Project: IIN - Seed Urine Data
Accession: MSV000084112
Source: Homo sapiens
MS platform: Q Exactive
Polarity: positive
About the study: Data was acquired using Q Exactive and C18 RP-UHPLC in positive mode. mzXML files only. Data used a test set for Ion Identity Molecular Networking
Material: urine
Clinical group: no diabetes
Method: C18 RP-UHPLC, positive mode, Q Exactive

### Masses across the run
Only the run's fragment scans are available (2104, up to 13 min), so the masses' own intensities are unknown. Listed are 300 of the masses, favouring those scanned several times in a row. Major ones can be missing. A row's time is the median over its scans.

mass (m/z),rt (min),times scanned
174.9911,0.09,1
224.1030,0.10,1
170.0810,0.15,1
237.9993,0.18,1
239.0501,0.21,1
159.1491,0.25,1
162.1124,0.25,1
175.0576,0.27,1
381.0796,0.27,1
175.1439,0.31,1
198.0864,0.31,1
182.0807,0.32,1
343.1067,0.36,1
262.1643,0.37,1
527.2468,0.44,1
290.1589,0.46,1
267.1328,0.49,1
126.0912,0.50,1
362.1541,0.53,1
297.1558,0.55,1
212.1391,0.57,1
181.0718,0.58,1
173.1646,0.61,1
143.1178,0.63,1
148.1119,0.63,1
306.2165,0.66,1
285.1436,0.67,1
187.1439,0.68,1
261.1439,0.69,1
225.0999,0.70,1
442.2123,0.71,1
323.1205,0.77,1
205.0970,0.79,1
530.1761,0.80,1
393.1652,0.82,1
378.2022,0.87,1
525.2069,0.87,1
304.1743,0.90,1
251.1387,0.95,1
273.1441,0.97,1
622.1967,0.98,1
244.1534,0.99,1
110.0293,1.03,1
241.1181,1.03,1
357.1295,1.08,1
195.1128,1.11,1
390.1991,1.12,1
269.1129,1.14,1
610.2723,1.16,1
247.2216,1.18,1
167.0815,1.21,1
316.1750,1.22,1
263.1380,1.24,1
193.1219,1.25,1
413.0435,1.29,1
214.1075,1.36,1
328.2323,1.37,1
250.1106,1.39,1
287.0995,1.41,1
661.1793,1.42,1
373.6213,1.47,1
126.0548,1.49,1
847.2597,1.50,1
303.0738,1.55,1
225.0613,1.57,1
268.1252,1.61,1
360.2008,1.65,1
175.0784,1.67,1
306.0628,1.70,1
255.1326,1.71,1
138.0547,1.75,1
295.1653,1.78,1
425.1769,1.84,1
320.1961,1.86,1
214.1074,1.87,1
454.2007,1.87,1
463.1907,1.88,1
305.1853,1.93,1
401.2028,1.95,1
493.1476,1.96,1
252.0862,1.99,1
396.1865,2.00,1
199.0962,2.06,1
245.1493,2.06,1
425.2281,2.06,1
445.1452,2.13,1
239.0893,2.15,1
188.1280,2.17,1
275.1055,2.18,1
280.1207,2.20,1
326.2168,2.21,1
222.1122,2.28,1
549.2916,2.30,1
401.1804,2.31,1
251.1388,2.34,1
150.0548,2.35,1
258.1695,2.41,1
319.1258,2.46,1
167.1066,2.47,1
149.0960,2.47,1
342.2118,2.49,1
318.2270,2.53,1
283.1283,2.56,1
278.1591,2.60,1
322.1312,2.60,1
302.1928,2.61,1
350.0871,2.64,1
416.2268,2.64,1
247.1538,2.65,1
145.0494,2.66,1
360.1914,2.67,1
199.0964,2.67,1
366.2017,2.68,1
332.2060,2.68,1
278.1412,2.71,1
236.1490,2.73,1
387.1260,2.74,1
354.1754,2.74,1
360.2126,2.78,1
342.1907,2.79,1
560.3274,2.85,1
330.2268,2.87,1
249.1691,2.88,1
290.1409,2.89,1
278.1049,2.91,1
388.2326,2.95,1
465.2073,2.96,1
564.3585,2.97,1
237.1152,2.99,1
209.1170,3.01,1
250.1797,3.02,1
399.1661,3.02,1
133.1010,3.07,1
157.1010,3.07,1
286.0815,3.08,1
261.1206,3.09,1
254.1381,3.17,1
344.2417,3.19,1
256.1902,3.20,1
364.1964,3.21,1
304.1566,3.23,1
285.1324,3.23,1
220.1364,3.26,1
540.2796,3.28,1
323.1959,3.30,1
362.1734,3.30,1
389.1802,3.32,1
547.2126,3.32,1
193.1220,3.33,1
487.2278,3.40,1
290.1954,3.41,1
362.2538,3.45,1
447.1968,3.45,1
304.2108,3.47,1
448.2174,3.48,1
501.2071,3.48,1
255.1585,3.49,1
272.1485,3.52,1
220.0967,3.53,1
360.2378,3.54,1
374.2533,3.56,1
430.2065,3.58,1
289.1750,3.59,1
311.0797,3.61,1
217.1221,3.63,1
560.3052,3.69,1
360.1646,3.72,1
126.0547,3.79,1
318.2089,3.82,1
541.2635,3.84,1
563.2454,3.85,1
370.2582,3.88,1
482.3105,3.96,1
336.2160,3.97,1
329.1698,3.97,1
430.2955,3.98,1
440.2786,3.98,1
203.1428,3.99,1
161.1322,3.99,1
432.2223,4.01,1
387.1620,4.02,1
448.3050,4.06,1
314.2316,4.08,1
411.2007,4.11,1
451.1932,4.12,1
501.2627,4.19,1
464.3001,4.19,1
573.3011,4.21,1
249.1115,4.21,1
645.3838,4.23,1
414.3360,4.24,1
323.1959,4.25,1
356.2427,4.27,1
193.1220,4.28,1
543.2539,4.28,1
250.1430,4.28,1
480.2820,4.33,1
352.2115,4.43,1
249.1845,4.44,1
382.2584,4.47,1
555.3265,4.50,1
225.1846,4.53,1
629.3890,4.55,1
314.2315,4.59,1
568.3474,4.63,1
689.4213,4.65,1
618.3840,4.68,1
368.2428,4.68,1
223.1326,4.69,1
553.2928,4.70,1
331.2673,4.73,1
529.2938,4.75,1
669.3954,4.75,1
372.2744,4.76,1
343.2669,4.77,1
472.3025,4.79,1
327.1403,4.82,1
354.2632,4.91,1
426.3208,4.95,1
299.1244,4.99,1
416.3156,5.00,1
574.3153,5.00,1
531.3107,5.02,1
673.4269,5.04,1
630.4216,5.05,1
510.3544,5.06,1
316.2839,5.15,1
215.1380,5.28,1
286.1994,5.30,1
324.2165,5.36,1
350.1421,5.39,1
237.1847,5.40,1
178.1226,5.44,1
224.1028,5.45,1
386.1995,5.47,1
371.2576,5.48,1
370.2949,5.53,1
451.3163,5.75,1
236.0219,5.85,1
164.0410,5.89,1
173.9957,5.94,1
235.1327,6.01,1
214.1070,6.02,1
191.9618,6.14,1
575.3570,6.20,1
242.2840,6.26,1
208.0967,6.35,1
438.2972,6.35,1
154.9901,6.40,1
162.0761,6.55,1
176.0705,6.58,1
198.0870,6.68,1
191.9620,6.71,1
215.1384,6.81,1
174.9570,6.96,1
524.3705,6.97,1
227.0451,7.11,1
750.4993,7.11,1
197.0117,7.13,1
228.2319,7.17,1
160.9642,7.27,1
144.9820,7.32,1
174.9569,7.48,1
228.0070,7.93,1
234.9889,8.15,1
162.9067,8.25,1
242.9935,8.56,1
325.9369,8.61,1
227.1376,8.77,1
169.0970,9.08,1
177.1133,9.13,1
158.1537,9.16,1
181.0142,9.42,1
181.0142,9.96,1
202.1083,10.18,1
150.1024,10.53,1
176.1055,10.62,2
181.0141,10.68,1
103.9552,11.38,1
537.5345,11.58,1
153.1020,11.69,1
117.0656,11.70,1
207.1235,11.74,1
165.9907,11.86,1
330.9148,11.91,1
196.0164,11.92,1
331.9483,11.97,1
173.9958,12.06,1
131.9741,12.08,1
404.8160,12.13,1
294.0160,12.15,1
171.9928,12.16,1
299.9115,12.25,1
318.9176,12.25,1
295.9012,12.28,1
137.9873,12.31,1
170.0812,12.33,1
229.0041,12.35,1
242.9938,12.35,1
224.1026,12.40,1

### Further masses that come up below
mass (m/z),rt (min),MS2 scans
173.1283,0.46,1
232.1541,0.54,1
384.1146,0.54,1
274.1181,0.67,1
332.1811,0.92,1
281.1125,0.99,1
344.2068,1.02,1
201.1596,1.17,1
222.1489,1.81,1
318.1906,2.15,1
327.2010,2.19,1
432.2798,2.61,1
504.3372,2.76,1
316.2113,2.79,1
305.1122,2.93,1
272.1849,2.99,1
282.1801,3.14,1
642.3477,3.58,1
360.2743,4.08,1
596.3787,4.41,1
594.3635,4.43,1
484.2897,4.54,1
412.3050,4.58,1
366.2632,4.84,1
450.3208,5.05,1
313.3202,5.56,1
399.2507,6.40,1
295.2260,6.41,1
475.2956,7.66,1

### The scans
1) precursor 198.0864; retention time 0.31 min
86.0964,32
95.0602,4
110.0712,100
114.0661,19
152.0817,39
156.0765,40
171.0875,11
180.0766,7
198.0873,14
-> [M+H]+, C8H11N3O3, C(C)(=O)NC(Cc1c[nH]cn1)C(=O)O, N-Acetylhistidine [level 2] A positional isomer or stereoisomer could give the same spectrum.
Annotated peaks:
- 198.0873 C8H12N3O3+ precursor
- 180.0766 C8H10N3O2+ (H2O lost)
- 156.0765 C6H10N3O2+ (C2H2O lost)
- 152.0817 C7H10N3O+ (CH2O2 lost)
- 114.0661 C4H8N3O+ (C4H4O2 lost)
- 110.0712 C5H8N3+ histidine immonium
- 95.0602 C5H7N2+
- 86.0964 C5H12N+

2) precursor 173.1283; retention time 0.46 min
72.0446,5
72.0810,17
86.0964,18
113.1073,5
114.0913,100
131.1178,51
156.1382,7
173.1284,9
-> Level 2: N-(4-acetamidobutyl)acetamide | C8H16N2O2 | [M+H]+ | CC(=O)NCCCCNC(C)=O.
Annotated peaks:
- 173.1284 C8H17N2O2+ precursor
- 131.1178 C6H15N2O+ (C2H2O lost)
- 114.0913 C6H12NO+ (C2H5NO lost)
- 113.1073 C6H13N2+ (C2H4O2 lost)
- 86.0964 C5H12N+ (C3H5NO2 lost)
- 72.0810 C4H10N+
- 72.0446 C3H6NO+

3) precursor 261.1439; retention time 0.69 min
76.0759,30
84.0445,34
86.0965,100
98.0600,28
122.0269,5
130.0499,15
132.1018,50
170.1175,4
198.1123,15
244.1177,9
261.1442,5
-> [M+H]+ of C11H20N2O5. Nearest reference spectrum gamma-Glutamylleucine, O=C(CCC(N)C(=O)O)NC(CC(C)C)C(=O)O; the fit is partial, so an isomer is as likely.
Annotated peaks:
- 261.1442 C11H21N2O5+ precursor
- 244.1177 C11H18NO5+ (NH3 lost)
- 198.1123 C10H16NO3+ (CH5NO2 lost)
- 170.1175 C9H16NO2+ (C2H5NO3 lost)
- 132.1018 C6H14NO2+
- 130.0499 C5H8NO3+
- 86.0965 C5H12N+
- 84.0445 C4H6NO+

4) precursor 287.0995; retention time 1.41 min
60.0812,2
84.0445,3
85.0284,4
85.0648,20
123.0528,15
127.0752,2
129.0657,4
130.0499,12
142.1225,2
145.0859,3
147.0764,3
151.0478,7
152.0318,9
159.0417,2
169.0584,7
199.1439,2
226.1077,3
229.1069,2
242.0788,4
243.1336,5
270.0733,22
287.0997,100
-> Tentatively Phenylacetylglutamine, NC(=O)CCC(NC(=O)Cc1ccccc1)C(=O)O (C13H16N2O4, [M+Na]+). (p = 0.65).
Annotated peaks:
- 287.0997 C13H16N2NaO4+ precursor
- 270.0733 C13H13NNaO4+ (NH3 lost)
- 242.0788 C12H13NNaO3+ (CH3NO lost)
- 229.1069 C12H16NNaO2+•
- 169.0584 C5H10N2NaO3+
- 159.0417 C8H8NaO2+
- 152.0318 C5H7NNaO3+
- 151.0478 C5H8N2NaO2+
- 147.0764 C5H11N2O3+
- 145.0859 C7H13O3+
- 130.0499 C5H8NO3+
- 129.0657 C5H9N2O2+
- 127.0752 C7H11O2+
- 123.0528 C4H8N2NaO+
- 85.0648 C5H9O+
- 85.0284 C4H5O2+
- 84.0445 C4H6NO+
- 60.0812 C3H10N+
Structure candidates for C13H16N2O4 [M+Na]+, most likely first:
- Phenylacetylglutamine, NC(=O)CCC(NC(=O)Cc1ccccc1)C(=O)O 0.65
- not listed 0.35

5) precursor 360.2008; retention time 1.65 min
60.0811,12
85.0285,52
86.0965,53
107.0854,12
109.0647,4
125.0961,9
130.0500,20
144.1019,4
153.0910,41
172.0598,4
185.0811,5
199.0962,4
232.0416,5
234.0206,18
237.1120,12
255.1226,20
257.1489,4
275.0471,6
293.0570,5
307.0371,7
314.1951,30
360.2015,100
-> A weak lead: CAR 10:2;O3, C17H29NO7, [M+H]+. (p = 0.64).
Annotated peaks:
- 360.2015 C17H30NO7+ precursor
- 314.1951 C16H28NO5+ (CH2O2 lost)
- 255.1226 C13H19O5+
- 199.0962 C10H15O4+
- 185.0811 C9H13O4+
- 172.0598 C7H10NO4+
- 153.0910 C9H13O2+
- 144.1019 C7H14NO2+
- 130.0500 C5H8NO3+
- 125.0961 C8H13O+
- 109.0647 C7H9O+
- 107.0854 C8H11+
- 86.0965 C5H12N+
- 85.0285 C4H5O2+
- 60.0811 C3H10N+

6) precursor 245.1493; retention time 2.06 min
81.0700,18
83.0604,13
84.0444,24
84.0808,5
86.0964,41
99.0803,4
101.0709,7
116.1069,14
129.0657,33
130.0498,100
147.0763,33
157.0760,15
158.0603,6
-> Tentatively isocaproylglutamine, CC(C)CCC(=O)NC(CCC(N)=O)C(=O)O (C11H20N2O4, [M+H]+). (p = 0.62).
Annotated peaks:
- 157.0760 C10H9N2+
- 147.0763 C5H11N2O3+ (C6H10O lost)
- 130.0498 C5H8NO3+
- 129.0657 C5H9N2O2+
- 116.1069 C6H14NO+
- 101.0709 C4H9N2O+
- 99.0803 C6H11O+
- 86.0964 C5H12N+
- 84.0808 C5H10N+
- 84.0444 C4H6NO+
- 83.0604 C4H7N2+
- 81.0700 C6H9+
Structure candidates for C11H20N2O4 [M+H]+, most likely first:
- isocaproylglutamine, CC(C)CCC(=O)NC(CCC(N)=O)C(=O)O 0.62
- hexanoylglutamine, CCCCCC(=O)NC(CCC(N)=O)C(=O)O 0.17
- not listed 0.21

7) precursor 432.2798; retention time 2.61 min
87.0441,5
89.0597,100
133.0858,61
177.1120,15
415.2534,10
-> Likely Nonaethylene glycol, OCCOCCOCCOCCOCCOCCOCCOCCOCCO (C18H38O10, [M+NH4]+). (p = 0.88).
Annotated peaks:
- 415.2534 C18H39O10+ (NH3 lost)
- 177.1120 C8H17O4+
- 133.0858 C6H13O3+
- 89.0597 C4H9O2+
- 87.0441 C4H7O2+
Structure candidates for C18H38O10 [M+NH4]+, most likely first:
- Nonaethylene glycol, OCCOCCOCCOCCOCCOCCOCCOCCOCCO 0.88
- not listed 0.12

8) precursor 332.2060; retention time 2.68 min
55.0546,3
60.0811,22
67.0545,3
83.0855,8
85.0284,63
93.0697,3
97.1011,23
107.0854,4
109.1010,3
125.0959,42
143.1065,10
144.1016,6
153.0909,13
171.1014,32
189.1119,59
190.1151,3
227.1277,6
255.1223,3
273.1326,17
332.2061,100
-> Level 3: CAR 9:1;O2 | C16H29NO6 | [M+H]+.
Annotated peaks:
- 332.2061 C16H30NO6+ precursor
- 273.1326 C13H21O6+ (C3H9N lost)
- 255.1223 C13H19O5+
- 227.1277 C12H19O4+
- 189.1119 C9H17O4+
- 171.1014 C9H15O3+
- 153.0909 C9H13O2+
- 144.1016 C7H14NO2+
- 143.1065 C8H15O2+
- 125.0959 C8H13O+
- 109.1010 C8H13+
- 107.0854 C8H11+
- 97.1011 C7H13+
- 93.0697 C7H9+
- 85.0284 C4H5O2+
- 83.0855 C6H11+
- 67.0545 C5H7+
- 60.0811 C3H10N+
- 55.0546 C4H7+

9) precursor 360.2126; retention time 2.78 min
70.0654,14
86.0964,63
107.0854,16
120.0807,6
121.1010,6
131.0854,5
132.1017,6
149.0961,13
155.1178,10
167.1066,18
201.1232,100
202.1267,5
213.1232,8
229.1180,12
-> [M+H]+ of C16H29N3O6; a weak lead is Asp-Ile-Ile, CCC(C)C(NC(=O)C(NC(=O)C(N)CC(=O)O)C(C)CC)C(=O)O or something close to it. (p = 0.51).
Annotated peaks:
- 229.1180 C10H17N2O4+
- 213.1232 C10H17N2O3+
- 201.1232 C9H17N2O3+
- 167.1066 C10H15O2+
- 155.1178 C8H15N2O+
- 149.0961 C10H13O+
- 132.1017 C6H14NO2+
- 131.0854 C10H11+
- 121.1010 C9H13+
- 120.0807 C8H10N+
- 107.0854 C8H11+
- 86.0964 C5H12N+
- 70.0654 C4H8N+

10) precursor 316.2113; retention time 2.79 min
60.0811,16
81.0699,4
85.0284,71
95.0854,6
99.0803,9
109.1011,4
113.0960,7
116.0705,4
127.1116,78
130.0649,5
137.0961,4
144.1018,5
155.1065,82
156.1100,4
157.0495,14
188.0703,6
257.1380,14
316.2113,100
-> [M+H]+ of CAR 9:1;O, C16H29NO5 (rule-based lipid annotation). Only the carbons, unsaturation and extra oxygens of the chain are known.
Annotated peaks:
- 316.2113 C16H30NO5+ precursor
- 257.1380 C13H21O5+ (C3H9N lost)
- 157.0495 C7H9O4+
- 155.1065 C9H15O2+
- 144.1018 C7H14NO2+
- 137.0961 C9H13O+
- 130.0649 C9H8N+
- 127.1116 C8H15O+
- 116.0705 C5H10NO2+
- 113.0960 C7H13O+
- 109.1011 C8H13+
- 99.0803 C6H11O+
- 95.0854 C7H11+
- 85.0284 C4H5O2+
- 81.0699 C6H9+
- 60.0811 C3H10N+

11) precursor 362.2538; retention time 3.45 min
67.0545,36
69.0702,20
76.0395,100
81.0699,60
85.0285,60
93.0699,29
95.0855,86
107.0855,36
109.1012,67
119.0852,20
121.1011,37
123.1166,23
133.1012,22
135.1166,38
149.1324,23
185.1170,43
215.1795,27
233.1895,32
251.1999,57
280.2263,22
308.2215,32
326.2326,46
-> Level 3: CAR 11:0;O2 | C18H35NO6 | [M+H]+.
Annotated peaks:
- 326.2326 C18H32NO4+ (2 H2O lost)
- 308.2215 C18H30NO3+ (3 H2O lost)
- 280.2263 C17H30NO2+
- 251.1999 C16H27O2+
- 233.1895 C16H25O+
- 215.1795 C16H23+
- 185.1170 C10H17O3+
- 149.1324 C11H17+
- 135.1166 C10H15+
- 133.1012 C10H13+
- 123.1166 C9H15+
- 121.1011 C9H13+
- 119.0852 C9H11+
- 109.1012 C8H13+
- 107.0855 C8H11+
- 95.0855 C7H11+
- 93.0699 C7H9+
- 85.0285 C4H5O2+
- 81.0699 C6H9+
- 76.0395 C2H6NO2+
- 69.0702 C5H9+
- 67.0545 C5H7+

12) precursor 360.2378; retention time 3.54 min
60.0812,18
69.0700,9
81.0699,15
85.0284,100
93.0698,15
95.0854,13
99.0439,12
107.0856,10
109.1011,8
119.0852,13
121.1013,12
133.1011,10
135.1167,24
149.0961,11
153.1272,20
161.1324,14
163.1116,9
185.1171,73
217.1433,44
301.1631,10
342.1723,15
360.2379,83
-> Level 3: CAR 11:1;O2 | C18H33NO6 | [M+H]+. The places of the oxygens and of any double bond are not determined.
Annotated peaks:
- 360.2379 C18H34NO6+ precursor
- 217.1433 C11H21O4+
- 185.1171 C10H17O3+
- 163.1116 C11H15O+
- 161.1324 C12H17+
- 153.1272 C10H17O+
- 149.0961 C10H13O+
- 135.1167 C10H15+
- 133.1011 C10H13+
- 121.1013 C9H13+
- 119.0852 C9H11+
- 109.1011 C8H13+
- 107.0856 C8H11+
- 99.0439 C5H7O2+
- 95.0854 C7H11+
- 93.0698 C7H9+
- 85.0284 C4H5O2+
- 81.0699 C6H9+
- 69.0700 C5H9+
- 60.0812 C3H10N+

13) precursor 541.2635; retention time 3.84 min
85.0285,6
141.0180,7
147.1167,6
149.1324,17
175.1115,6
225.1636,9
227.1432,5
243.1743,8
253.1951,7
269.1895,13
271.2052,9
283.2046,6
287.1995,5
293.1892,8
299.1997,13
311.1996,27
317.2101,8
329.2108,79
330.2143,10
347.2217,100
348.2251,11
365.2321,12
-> [M+H]+ of C27H40O11; a weak lead is CC12CCC(OC3OC(C(=O)O)C(O)C(O)C3O)CC1CCC1C2C(=O)CC2(C)C1CCC2(O)C(=O)CO or something close to it. (p = 0.52).
Annotated peaks:
- 365.2321 C21H33O5+
- 347.2217 C21H31O4+
- 329.2108 C21H29O3+
- 317.2101 C20H29O3+
- 311.1996 C21H27O2+
- 299.1997 C20H27O2+
- 293.1892 C21H25O+
- 287.1995 C19H27O2+
- 283.2046 C20H27O+
- 271.2052 C19H27O+
- 269.1895 C19H25O+
- 253.1951 C19H25+
- 243.1743 C17H23O+
- 227.1432 C16H19O+
- 225.1636 C17H21+
- 175.1115 C12H15O+
- 149.1324 C11H17+
- 147.1167 C11H15+
- 141.0180 C6H5O4+
- 85.0285 C4H5O2+
Structure candidates for C27H40O11 [M+H]+, most likely first:
- CC12CCC(OC3OC(C(=O)O)C(O)C(O)C3O)CC1CCC1C2C(=O)CC2(C)C1CCC2(O)C(=O)CO 0.33
- CC12CCC(O)CC1CCC1C2C(=O)CC2(C)C1CCC2(O)C(=O)COC1OC(C(=O)O)C(O)C(O)C1O 0.23
- not listed 0.44

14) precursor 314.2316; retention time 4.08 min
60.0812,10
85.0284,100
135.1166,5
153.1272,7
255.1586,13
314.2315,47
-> Lipid CAR 10:1 (C17H32NO4, [M]+), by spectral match.
Annotated peaks:
- 314.2315 C17H32NO4+ precursor
- 255.1586 C14H23O4+ (C3H9N lost)
- 153.1272 C10H17O+
- 135.1166 C10H15+
- 85.0284 C4H5O2+
- 60.0812 C3H10N+

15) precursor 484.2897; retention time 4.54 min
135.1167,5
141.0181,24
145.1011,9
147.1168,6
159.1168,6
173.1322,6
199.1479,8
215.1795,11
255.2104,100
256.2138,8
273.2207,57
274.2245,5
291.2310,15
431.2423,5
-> Likely Androsterone glucuronide, CC12CCC3C(CCC4CC(OC5OC(C(=O)O)C(O)C(O)C5O)CCC43C)C1CCC2=O or a close isomer (C25H38O8, [M+NH4]+). (p = 0.75). Likely class: Steroids and steroid derivatives.
Annotated peaks:
- 431.2423 C25H35O6+ (2 H2O + NH3 lost)
- 291.2310 C19H31O2+
- 273.2207 C19H29O+
- 255.2104 C19H27+
- 215.1795 C16H23+
- 199.1479 C15H19+
- 173.1322 C13H17+
- 159.1168 C12H15+
- 147.1168 C11H15+
- 145.1011 C11H13+
- 141.0181 C6H5O4+
- 135.1167 C10H15+

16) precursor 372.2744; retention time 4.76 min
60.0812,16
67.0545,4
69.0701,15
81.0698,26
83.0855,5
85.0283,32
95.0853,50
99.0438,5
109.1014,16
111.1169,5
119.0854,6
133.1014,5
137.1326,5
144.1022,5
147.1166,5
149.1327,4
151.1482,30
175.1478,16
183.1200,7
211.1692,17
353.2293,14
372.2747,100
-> Level 3: CAR 13:1;O | C20H37NO5 | [M+H]+. Only the carbons, unsaturation and extra oxygens of the chain are known.
Annotated peaks:
- 372.2747 C20H38NO5+ precursor
- 211.1692 C13H23O2+
- 175.1478 C13H19+
- 151.1482 C11H19+
- 149.1327 C11H17+
- 147.1166 C11H15+
- 144.1022 C7H14NO2+
- 137.1326 C10H17+
- 133.1014 C10H13+
- 119.0854 C9H11+
- 111.1169 C8H15+
- 109.1014 C8H13+
- 99.0438 C5H7O2+
- 95.0853 C7H11+
- 85.0283 C4H5O2+
- 83.0855 C6H11+
- 81.0698 C6H9+
- 69.0701 C5H9+
- 67.0545 C5H7+
- 60.0812 C3H10N+

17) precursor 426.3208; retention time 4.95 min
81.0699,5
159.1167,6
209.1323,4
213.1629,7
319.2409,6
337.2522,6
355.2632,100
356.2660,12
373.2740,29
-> cholic acid, C24H40O5, [M+NH4]+, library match (level 2). SMILES CC(CCC(=O)O)C1CCC2C3C(O)CC4CC(O)CCC4(C)C3CC(O)C12C.
Annotated peaks:
- 373.2740 C24H37O3+ (2 H2O + NH3 lost)
- 355.2632 C24H35O2+
- 337.2522 C24H33O+
- 213.1629 C16H21+
- 209.1323 C16H17+
- 159.1167 C12H15+
- 81.0699 C6H9+

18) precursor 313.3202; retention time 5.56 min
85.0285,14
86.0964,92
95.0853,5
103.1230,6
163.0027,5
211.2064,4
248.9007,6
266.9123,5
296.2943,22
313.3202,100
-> [M+H]+ of C19H40N2O; a weak lead is N-(5-aminopentyl)tetradecanamide, CCCCCCCCCCCCCC(=O)NCCCCCN or something close to it. The candidate was generated in silico. (p = 0.76).
Annotated peaks:
- 313.3202 C19H41N2O+ precursor
- 296.2943 C19H38NO+ (NH3 lost)
- 211.2064 C14H27O+
- 103.1230 C5H15N2+
- 95.0853 C7H11+
- 86.0964 C5H12N+

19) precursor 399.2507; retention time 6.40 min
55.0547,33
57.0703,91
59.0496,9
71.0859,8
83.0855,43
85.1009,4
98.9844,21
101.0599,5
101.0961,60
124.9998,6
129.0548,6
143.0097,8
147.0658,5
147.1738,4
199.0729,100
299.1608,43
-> Best structure, with high confidence: Tri(butoxyethyl)phosphate, CCCCOCCOP(=O)(OCCOCCCC)OCCOCCCC (C18H39O7P, [M+H]+). (p = 0.97).
Annotated peaks:
- 299.1608 C12H28O6P+
- 199.0729 C6H16O5P+
- 147.0658 C6H11O4+
- 143.0097 C2H8O5P+
- 129.0548 C6H9O3+
- 124.9998 C2H6O4P+
- 101.0961 C6H13O+
- 101.0599 C5H9O2+
- 98.9844 H4O4P+
- 85.1009 C6H13+
- 83.0855 C6H11+
- 71.0859 C5H11+
- 59.0496 C3H7O+
- 57.0703 C4H9+
- 55.0547 C4H7+
Structure candidates for C18H39O7P [M+H]+, most likely first:
- Tri(butoxyethyl)phosphate, CCCCOCCOP(=O)(OCCOCCCC)OCCOCCCC 0.97
- not listed 0.03

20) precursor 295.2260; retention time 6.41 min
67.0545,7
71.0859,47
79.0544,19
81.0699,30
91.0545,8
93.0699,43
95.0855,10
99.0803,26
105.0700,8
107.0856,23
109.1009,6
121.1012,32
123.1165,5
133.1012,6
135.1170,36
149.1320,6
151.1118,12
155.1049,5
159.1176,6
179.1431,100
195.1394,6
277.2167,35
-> Lipid FA 18:3;O (C18H30O3, [M+H]+), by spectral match. The places of the oxygens and of any double bond are not determined.
Annotated peaks:
- 277.2167 C18H29O2+ (H2O lost)
- 179.1431 C12H19O+
- 159.1176 C12H15+
- 151.1118 C10H15O+
- 149.1320 C11H17+
- 135.1170 C10H15+
- 133.1012 C10H13+
- 123.1165 C9H15+
- 121.1012 C9H13+
- 109.1009 C8H13+
- 107.0856 C8H11+
- 105.0700 C8H9+
- 99.0803 C6H11O+
- 95.0855 C7H11+
- 93.0699 C7H9+
- 91.0545 C7H7+
- 81.0699 C6H9+
- 79.0544 C6H7+
- 71.0859 C5H11+
- 67.0545 C5H7+

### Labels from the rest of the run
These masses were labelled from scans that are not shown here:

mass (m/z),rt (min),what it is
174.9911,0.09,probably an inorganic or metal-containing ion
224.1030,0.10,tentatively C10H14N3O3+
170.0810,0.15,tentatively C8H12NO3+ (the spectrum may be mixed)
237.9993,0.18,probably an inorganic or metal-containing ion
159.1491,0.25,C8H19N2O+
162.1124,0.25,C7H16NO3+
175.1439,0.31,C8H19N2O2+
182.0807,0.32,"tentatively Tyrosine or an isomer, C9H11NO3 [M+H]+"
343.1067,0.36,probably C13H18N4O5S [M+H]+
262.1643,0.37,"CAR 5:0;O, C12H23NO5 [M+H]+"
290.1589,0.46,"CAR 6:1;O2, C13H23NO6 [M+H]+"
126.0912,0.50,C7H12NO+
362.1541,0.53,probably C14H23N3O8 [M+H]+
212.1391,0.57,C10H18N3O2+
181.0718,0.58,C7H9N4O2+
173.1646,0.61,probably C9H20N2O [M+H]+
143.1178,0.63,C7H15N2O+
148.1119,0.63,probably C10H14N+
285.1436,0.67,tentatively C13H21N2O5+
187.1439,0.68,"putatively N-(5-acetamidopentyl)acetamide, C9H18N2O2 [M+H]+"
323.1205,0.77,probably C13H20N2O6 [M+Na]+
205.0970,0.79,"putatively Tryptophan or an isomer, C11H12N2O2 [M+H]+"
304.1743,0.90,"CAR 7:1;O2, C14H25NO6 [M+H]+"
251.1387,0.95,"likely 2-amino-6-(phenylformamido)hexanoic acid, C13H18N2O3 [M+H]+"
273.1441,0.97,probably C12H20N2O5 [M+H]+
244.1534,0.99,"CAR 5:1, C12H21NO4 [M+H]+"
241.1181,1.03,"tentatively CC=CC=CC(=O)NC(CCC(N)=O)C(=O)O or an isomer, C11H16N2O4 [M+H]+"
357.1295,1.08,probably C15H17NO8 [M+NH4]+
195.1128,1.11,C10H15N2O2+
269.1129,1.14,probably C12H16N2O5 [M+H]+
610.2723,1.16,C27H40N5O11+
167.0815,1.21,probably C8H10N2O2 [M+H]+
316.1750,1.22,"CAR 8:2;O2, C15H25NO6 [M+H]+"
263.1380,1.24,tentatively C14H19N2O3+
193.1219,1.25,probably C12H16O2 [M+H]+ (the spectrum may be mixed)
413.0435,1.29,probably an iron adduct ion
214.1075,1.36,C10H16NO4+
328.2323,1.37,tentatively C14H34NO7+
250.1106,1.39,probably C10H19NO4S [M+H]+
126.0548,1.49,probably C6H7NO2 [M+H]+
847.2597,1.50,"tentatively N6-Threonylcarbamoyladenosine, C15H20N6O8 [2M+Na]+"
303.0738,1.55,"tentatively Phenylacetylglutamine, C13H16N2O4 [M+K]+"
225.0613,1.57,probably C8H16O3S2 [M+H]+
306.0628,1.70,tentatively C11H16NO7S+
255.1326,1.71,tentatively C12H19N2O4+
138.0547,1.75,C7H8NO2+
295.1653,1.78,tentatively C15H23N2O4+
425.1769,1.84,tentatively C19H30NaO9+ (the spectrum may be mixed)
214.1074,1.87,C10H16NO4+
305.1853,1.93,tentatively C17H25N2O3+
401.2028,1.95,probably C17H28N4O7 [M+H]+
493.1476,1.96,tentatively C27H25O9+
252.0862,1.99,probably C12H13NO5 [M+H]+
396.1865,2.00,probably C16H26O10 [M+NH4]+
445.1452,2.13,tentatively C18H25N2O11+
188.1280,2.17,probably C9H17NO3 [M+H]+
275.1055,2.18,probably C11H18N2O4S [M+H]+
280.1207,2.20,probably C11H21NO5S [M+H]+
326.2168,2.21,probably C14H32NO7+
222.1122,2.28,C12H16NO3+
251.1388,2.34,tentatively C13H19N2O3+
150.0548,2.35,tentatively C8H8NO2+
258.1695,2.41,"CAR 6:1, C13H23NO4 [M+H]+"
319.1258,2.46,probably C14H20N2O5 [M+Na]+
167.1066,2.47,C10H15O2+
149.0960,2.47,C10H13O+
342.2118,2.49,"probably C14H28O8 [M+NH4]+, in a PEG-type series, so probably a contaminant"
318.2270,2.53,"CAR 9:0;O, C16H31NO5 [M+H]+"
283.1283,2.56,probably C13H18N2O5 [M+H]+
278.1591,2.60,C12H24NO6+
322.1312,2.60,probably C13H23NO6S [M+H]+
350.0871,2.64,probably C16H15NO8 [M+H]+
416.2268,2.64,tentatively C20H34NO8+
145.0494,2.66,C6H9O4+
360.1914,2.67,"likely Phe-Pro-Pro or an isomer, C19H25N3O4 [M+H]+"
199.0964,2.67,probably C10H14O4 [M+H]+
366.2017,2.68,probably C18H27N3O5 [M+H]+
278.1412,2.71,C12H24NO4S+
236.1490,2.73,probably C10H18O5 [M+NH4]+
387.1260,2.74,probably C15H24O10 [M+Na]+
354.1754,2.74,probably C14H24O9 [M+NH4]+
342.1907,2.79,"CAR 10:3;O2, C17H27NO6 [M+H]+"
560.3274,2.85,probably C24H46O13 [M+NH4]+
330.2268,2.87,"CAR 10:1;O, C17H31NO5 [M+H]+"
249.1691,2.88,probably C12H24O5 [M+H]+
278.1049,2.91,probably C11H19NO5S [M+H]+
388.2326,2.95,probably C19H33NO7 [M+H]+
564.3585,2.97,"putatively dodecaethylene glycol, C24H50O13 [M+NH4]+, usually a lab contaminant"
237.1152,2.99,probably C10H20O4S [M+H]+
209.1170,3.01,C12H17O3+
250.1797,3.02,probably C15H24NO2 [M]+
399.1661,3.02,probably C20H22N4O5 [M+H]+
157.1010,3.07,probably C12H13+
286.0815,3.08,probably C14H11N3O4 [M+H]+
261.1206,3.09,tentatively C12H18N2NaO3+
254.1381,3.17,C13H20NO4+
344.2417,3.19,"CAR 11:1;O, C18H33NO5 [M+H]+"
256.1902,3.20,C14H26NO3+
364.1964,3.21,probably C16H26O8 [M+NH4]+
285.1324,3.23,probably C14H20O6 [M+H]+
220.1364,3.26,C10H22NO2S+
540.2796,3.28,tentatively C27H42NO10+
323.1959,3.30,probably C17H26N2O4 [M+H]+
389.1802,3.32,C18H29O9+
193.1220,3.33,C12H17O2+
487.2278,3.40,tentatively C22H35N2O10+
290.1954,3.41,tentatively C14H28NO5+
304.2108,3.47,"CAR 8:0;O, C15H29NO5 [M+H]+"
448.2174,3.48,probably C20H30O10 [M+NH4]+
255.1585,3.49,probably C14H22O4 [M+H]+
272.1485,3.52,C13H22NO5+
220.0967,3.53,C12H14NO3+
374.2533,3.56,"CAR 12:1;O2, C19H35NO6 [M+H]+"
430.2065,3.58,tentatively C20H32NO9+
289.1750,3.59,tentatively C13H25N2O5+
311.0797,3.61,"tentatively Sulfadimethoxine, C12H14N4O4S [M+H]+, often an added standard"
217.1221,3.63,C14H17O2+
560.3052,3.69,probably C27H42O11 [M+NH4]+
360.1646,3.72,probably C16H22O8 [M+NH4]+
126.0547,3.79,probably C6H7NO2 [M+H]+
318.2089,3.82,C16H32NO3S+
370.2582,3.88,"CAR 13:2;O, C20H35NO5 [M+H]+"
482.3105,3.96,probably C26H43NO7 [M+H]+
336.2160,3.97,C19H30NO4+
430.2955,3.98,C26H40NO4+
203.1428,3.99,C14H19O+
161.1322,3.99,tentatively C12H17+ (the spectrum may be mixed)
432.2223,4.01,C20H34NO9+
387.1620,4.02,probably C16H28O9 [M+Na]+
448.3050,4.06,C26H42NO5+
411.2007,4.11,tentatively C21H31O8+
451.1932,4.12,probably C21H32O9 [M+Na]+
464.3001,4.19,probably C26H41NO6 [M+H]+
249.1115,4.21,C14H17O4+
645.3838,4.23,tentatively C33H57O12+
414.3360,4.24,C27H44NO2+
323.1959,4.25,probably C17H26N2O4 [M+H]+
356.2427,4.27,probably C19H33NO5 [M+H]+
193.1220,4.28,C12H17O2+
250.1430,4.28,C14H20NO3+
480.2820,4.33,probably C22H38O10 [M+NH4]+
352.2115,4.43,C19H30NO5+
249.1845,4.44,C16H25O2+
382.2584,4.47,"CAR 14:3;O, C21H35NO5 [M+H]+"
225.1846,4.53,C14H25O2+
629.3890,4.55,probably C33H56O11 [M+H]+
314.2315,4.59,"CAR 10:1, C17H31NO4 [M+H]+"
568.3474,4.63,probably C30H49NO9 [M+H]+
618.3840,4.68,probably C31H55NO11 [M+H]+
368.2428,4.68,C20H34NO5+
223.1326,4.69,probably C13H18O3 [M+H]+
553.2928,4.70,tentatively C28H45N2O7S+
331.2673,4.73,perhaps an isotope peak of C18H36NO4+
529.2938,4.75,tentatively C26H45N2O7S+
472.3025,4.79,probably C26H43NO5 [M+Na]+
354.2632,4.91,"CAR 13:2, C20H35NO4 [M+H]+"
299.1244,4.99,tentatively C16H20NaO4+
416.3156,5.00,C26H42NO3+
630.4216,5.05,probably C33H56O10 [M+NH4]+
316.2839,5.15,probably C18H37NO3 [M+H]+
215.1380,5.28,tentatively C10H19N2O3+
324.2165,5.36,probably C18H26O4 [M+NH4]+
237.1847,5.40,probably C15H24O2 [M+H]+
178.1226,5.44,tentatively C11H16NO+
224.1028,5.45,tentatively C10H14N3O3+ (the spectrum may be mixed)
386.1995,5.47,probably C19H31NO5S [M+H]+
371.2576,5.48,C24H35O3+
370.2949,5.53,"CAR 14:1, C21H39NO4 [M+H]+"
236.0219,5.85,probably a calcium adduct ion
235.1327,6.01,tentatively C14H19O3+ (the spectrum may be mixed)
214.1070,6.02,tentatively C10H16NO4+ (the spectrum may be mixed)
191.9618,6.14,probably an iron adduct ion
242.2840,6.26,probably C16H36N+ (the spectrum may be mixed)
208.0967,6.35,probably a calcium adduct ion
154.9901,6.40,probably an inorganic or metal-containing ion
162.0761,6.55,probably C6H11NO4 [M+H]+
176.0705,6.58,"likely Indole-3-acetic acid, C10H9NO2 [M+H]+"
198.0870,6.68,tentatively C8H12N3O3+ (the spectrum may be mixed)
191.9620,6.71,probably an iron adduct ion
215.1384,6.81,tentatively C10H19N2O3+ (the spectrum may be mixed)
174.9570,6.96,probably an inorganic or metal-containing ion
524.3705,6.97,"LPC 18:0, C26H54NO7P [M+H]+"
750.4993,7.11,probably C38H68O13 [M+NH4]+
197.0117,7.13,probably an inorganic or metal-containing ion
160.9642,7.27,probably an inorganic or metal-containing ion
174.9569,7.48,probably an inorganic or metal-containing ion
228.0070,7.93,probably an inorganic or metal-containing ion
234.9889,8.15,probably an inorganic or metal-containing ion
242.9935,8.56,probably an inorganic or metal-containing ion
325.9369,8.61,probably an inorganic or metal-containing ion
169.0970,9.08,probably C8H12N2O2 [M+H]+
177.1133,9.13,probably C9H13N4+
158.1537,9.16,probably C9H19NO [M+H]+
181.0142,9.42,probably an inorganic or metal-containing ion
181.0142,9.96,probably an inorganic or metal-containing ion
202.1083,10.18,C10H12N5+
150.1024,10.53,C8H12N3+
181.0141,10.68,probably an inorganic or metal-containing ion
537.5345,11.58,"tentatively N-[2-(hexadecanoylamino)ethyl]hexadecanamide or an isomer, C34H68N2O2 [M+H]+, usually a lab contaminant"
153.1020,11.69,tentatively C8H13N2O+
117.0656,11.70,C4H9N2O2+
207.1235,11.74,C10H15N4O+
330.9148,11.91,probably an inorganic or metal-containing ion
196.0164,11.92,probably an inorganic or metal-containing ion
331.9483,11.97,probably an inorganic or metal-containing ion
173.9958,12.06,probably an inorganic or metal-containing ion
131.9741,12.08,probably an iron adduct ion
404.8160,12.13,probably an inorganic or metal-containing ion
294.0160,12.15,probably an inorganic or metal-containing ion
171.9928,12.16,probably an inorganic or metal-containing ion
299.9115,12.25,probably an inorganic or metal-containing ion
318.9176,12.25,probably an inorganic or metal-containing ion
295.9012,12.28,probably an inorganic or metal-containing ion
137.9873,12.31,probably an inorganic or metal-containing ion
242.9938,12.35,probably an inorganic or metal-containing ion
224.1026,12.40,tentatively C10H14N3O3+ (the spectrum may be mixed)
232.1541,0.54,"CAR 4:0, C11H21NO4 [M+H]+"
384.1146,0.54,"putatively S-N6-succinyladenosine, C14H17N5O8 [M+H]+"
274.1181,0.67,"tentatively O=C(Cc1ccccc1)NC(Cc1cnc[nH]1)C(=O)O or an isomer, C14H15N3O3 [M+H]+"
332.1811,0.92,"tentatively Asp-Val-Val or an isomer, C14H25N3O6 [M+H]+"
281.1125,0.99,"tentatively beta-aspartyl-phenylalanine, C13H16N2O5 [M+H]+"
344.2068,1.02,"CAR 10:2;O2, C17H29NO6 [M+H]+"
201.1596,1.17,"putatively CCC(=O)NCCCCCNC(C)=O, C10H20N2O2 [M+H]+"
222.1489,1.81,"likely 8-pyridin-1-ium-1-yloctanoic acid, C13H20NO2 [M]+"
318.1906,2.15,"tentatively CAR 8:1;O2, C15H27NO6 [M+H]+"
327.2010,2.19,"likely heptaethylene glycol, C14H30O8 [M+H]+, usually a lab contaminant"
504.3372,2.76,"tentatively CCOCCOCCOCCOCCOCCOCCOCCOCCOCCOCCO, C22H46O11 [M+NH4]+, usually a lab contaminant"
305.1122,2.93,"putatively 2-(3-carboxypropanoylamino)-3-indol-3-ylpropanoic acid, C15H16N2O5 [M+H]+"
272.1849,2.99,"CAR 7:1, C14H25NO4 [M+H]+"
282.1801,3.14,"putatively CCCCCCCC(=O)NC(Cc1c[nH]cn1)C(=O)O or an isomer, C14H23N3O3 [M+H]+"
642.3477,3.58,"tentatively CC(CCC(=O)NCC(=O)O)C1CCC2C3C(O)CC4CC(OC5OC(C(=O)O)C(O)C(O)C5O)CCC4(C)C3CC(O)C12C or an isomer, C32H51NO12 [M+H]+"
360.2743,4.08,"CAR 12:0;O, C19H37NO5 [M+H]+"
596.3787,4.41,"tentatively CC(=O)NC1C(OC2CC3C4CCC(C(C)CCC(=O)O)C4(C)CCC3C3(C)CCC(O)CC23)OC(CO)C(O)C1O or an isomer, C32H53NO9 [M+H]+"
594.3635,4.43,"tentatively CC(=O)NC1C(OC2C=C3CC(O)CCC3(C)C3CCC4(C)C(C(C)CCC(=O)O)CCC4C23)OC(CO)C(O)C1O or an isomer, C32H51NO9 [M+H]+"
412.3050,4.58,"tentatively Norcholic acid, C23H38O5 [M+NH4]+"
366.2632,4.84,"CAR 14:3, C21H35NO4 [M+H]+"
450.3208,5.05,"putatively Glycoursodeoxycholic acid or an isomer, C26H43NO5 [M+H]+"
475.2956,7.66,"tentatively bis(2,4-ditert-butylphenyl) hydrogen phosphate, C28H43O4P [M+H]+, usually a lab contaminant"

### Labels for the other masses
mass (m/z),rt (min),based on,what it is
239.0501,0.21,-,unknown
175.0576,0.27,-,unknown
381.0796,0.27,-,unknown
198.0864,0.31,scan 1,"putatively N-Acetylhistidine, C8H11N3O3 [M+H]+"
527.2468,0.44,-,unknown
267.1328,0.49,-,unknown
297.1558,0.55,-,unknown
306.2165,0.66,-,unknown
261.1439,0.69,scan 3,"tentatively gamma-Glutamylleucine or an isomer, C11H20N2O5 [M+H]+"
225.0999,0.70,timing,probably [M+K]+ of the molecule that gives 187.1439 (putatively N-(5-acetamidopentyl)acetamide)
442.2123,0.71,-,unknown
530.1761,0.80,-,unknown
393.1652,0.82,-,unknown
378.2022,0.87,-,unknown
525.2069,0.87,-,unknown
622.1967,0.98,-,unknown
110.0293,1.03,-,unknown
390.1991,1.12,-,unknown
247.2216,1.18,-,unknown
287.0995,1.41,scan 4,"tentatively Phenylacetylglutamine, C13H16N2O4 [M+Na]+"
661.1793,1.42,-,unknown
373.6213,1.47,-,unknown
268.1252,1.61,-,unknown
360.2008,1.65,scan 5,"tentatively CAR 10:2;O3, C17H29NO7 [M+H]+"
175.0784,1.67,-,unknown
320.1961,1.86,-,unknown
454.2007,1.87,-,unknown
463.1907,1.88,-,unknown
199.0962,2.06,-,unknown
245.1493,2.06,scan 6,"tentatively isocaproylglutamine, C11H20N2O4 [M+H]+"
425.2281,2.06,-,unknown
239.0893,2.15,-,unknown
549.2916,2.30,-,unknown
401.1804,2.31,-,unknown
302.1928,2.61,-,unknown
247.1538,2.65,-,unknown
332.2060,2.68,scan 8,"CAR 9:1;O2, C16H29NO6 [M+H]+"
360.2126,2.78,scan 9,"tentatively Asp-Ile-Ile or an isomer, C16H29N3O6 [M+H]+"
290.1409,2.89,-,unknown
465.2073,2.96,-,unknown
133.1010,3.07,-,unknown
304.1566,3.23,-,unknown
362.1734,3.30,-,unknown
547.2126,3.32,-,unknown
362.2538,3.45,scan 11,"CAR 11:0;O2, C18H35NO6 [M+H]+"
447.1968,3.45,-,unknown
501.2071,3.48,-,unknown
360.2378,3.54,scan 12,"CAR 11:1;O2, C18H33NO6 [M+H]+"
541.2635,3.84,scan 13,"tentatively CC12CCC(OC3OC(C(=O)O)C(O)C(O)C3O)CC1CCC1C2C(=O)CC2(C)C1CCC2(O)C(=O)CO or an isomer, C27H40O11 [M+H]+"
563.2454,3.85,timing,probably [M+Na]+ of the molecule that gives 541.2635 (C27H40O11)
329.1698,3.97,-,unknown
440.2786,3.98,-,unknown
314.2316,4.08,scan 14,"putatively CAR 10:1, C17H32NO4 [M]+"
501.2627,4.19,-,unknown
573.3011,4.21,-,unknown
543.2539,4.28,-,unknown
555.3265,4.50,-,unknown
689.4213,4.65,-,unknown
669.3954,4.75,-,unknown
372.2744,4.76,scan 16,"CAR 13:1;O, C20H37NO5 [M+H]+"
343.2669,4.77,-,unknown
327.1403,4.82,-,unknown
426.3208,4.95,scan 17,"putatively cholic acid, C24H40O5 [M+NH4]+"
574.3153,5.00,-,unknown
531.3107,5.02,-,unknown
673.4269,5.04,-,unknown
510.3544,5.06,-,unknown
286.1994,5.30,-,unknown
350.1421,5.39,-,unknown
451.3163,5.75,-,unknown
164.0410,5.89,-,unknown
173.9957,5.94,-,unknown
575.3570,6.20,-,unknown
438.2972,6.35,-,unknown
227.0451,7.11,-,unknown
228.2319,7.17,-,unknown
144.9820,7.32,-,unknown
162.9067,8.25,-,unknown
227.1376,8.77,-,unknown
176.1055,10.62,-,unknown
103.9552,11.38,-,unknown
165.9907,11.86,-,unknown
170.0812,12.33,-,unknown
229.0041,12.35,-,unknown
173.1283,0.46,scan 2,"putatively N-(4-acetamidobutyl)acetamide, C8H16N2O2 [M+H]+"
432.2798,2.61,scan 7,"likely Nonaethylene glycol, C18H38O10 [M+NH4]+, usually a lab contaminant"
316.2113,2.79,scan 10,"CAR 9:1;O, C16H29NO5 [M+H]+"
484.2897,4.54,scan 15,"likely Androsterone glucuronide or an isomer, C25H38O8 [M+NH4]+"
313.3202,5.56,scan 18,"tentatively N-(5-aminopentyl)tetradecanamide or an isomer, C19H40N2O [M+H]+"
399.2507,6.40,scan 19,"Tri(butoxyethyl)phosphate, C18H39O7P [M+H]+, usually a lab contaminant"
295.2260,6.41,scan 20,"putatively FA 18:3;O, C18H30O3 [M+H]+"

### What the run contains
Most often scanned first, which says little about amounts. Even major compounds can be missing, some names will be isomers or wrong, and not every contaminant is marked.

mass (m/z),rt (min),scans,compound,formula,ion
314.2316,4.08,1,putatively CAR 10:1,C17H32NO4,[M]+
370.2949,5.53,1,CAR 14:1,C21H39NO4,[M+H]+
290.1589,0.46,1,CAR 6:1;O2,C13H23NO6,[M+H]+
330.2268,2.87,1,CAR 10:1;O,C17H31NO5,[M+H]+
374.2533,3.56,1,CAR 12:1;O2,C19H35NO6,[M+H]+
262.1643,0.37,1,CAR 5:0;O,C12H23NO5,[M+H]+
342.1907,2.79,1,CAR 10:3;O2,C17H27NO6,[M+H]+
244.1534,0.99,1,CAR 5:1,C12H21NO4,[M+H]+
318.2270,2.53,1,CAR 9:0;O,C16H31NO5,[M+H]+
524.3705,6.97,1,LPC 18:0,C26H54NO7P,[M+H]+
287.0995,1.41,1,tentatively Phenylacetylglutamine,C13H16N2O4,[M+Na]+
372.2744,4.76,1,CAR 13:1;O,C20H37NO5,[M+H]+
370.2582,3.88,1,CAR 13:2;O,C20H35NO5,[M+H]+
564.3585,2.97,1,"putatively dodecaethylene glycol, usually a lab contaminant",C24H50O13,[M+NH4]+
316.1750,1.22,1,CAR 8:2;O2,C15H25NO6,[M+H]+
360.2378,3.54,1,CAR 11:1;O2,C18H33NO6,[M+H]+
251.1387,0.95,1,likely 2-amino-6-(phenylformamido)hexanoic acid,C13H18N2O3,[M+H]+
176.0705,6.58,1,likely Indole-3-acetic acid,C10H9NO2,[M+H]+
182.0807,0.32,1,tentatively Tyrosine or an isomer,C9H11NO3,[M+H]+
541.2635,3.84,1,tentatively CC12CCC(OC3OC(C(=O)O)C(O)C(O)C3O)CC1CCC1C2C(=O)CC2(C)C1CCC2(O)C(=O)CO or an isomer,C27H40O11,[M+H]+
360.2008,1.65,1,tentatively CAR 10:2;O3,C17H29NO7,[M+H]+
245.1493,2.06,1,tentatively isocaproylglutamine,C11H20N2O4,[M+H]+
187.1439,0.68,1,putatively N-(5-acetamidopentyl)acetamide,C9H18N2O2,[M+H]+
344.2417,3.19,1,CAR 11:1;O,C18H33NO5,[M+H]+
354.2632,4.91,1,CAR 13:2,C20H35NO4,[M+H]+
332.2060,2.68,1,CAR 9:1;O2,C16H29NO6,[M+H]+
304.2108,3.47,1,CAR 8:0;O,C15H29NO5,[M+H]+
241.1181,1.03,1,tentatively CC=CC=CC(=O)NC(CCC(N)=O)C(=O)O or an isomer,C11H16N2O4,[M+H]+
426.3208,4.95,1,putatively cholic acid,C24H40O5,[M+NH4]+
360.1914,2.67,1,likely Phe-Pro-Pro or an isomer,C19H25N3O4,[M+H]+
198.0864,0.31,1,putatively N-Acetylhistidine,C8H11N3O3,[M+H]+
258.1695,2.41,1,CAR 6:1,C13H23NO4,[M+H]+
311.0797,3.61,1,"tentatively Sulfadimethoxine, often an added standard",C12H14N4O4S,[M+H]+
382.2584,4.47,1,CAR 14:3;O,C21H35NO5,[M+H]+
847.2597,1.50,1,tentatively N6-Threonylcarbamoyladenosine,C15H20N6O8,[2M+Na]+
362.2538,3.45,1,CAR 11:0;O2,C18H35NO6,[M+H]+
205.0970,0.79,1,putatively Tryptophan or an isomer,C11H12N2O2,[M+H]+
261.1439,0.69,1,tentatively gamma-Glutamylleucine or an isomer,C11H20N2O5,[M+H]+
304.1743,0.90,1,CAR 7:1;O2,C14H25NO6,[M+H]+
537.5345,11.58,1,"tentatively N-[2-(hexadecanoylamino)ethyl]hexadecanamide or an isomer, usually a lab contaminant",C34H68N2O2,[M+H]+
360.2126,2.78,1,tentatively Asp-Ile-Ile or an isomer,C16H29N3O6,[M+H]+
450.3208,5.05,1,putatively Glycoursodeoxycholic acid or an isomer,C26H43NO5,[M+H]+
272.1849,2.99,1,CAR 7:1,C14H25NO4,[M+H]+
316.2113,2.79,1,CAR 9:1;O,C16H29NO5,[M+H]+
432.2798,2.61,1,"likely Nonaethylene glycol, usually a lab contaminant",C18H38O10,[M+NH4]+
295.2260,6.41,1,putatively FA 18:3;O,C18H30O3,[M+H]+
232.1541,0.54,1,CAR 4:0,C11H21NO4,[M+H]+
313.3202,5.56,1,tentatively N-(5-aminopentyl)tetradecanamide or an isomer,C19H40N2O,[M+H]+
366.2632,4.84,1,CAR 14:3,C21H35NO4,[M+H]+
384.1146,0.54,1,putatively S-N6-succinyladenosine,C14H17N5O8,[M+H]+
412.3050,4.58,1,tentatively Norcholic acid,C23H38O5,[M+NH4]+
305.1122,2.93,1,putatively 2-(3-carboxypropanoylamino)-3-indol-3-ylpropanoic acid,C15H16N2O5,[M+H]+
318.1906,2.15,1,tentatively CAR 8:1;O2,C15H27NO6,[M+H]+
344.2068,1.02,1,CAR 10:2;O2,C17H29NO6,[M+H]+
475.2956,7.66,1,"tentatively bis(2,4-ditert-butylphenyl) hydrogen phosphate, usually a lab contaminant",C28H43O4P,[M+H]+
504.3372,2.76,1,"tentatively CCOCCOCCOCCOCCOCCOCCOCCOCCOCCOCCO, usually a lab contaminant",C22H46O11,[M+NH4]+
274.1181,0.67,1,tentatively O=C(Cc1ccccc1)NC(Cc1cnc[nH]1)C(=O)O or an isomer,C14H15N3O3,[M+H]+
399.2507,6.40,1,"Tri(butoxyethyl)phosphate, usually a lab contaminant",C18H39O7P,[M+H]+
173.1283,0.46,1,putatively N-(4-acetamidobutyl)acetamide,C8H16N2O2,[M+H]+
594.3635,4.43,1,tentatively CC(=O)NC1C(OC2C=C3CC(O)CCC3(C)C3CCC4(C)C(C(C)CCC(=O)O)CCC4C23)OC(CO)C(O)C1O or an isomer,C32H51NO9,[M+H]+
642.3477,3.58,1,tentatively CC(CCC(=O)NCC(=O)O)C1CCC2C3C(O)CC4CC(OC5OC(C(=O)O)C(O)C(O)C5O)CCC4(C)C3CC(O)C12C or an isomer,C32H51NO12,[M+H]+
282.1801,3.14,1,putatively CCCCCCCC(=O)NC(Cc1c[nH]cn1)C(=O)O or an isomer,C14H23N3O3,[M+H]+
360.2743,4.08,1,CAR 12:0;O,C19H37NO5,[M+H]+
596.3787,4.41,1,tentatively CC(=O)NC1C(OC2CC3C4CCC(C(C)CCC(=O)O)C4(C)CCC3C3(C)CCC(O)CC23)OC(CO)C(O)C1O or an isomer,C32H53NO9,[M+H]+
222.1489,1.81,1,likely 8-pyridin-1-ium-1-yloctanoic acid,C13H20NO2,[M]+
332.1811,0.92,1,tentatively Asp-Val-Val or an isomer,C14H25N3O6,[M+H]+
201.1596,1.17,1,putatively CCC(=O)NCCCCCNC(C)=O,C10H20N2O2,[M+H]+
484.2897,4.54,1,likely Androsterone glucuronide or an isomer,C25H38O8,[M+NH4]+
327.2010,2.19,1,"likely heptaethylene glycol, usually a lab contaminant",C14H30O8,[M+H]+
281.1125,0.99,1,tentatively beta-aspartyl-phenylalanine,C13H16N2O5,[M+H]+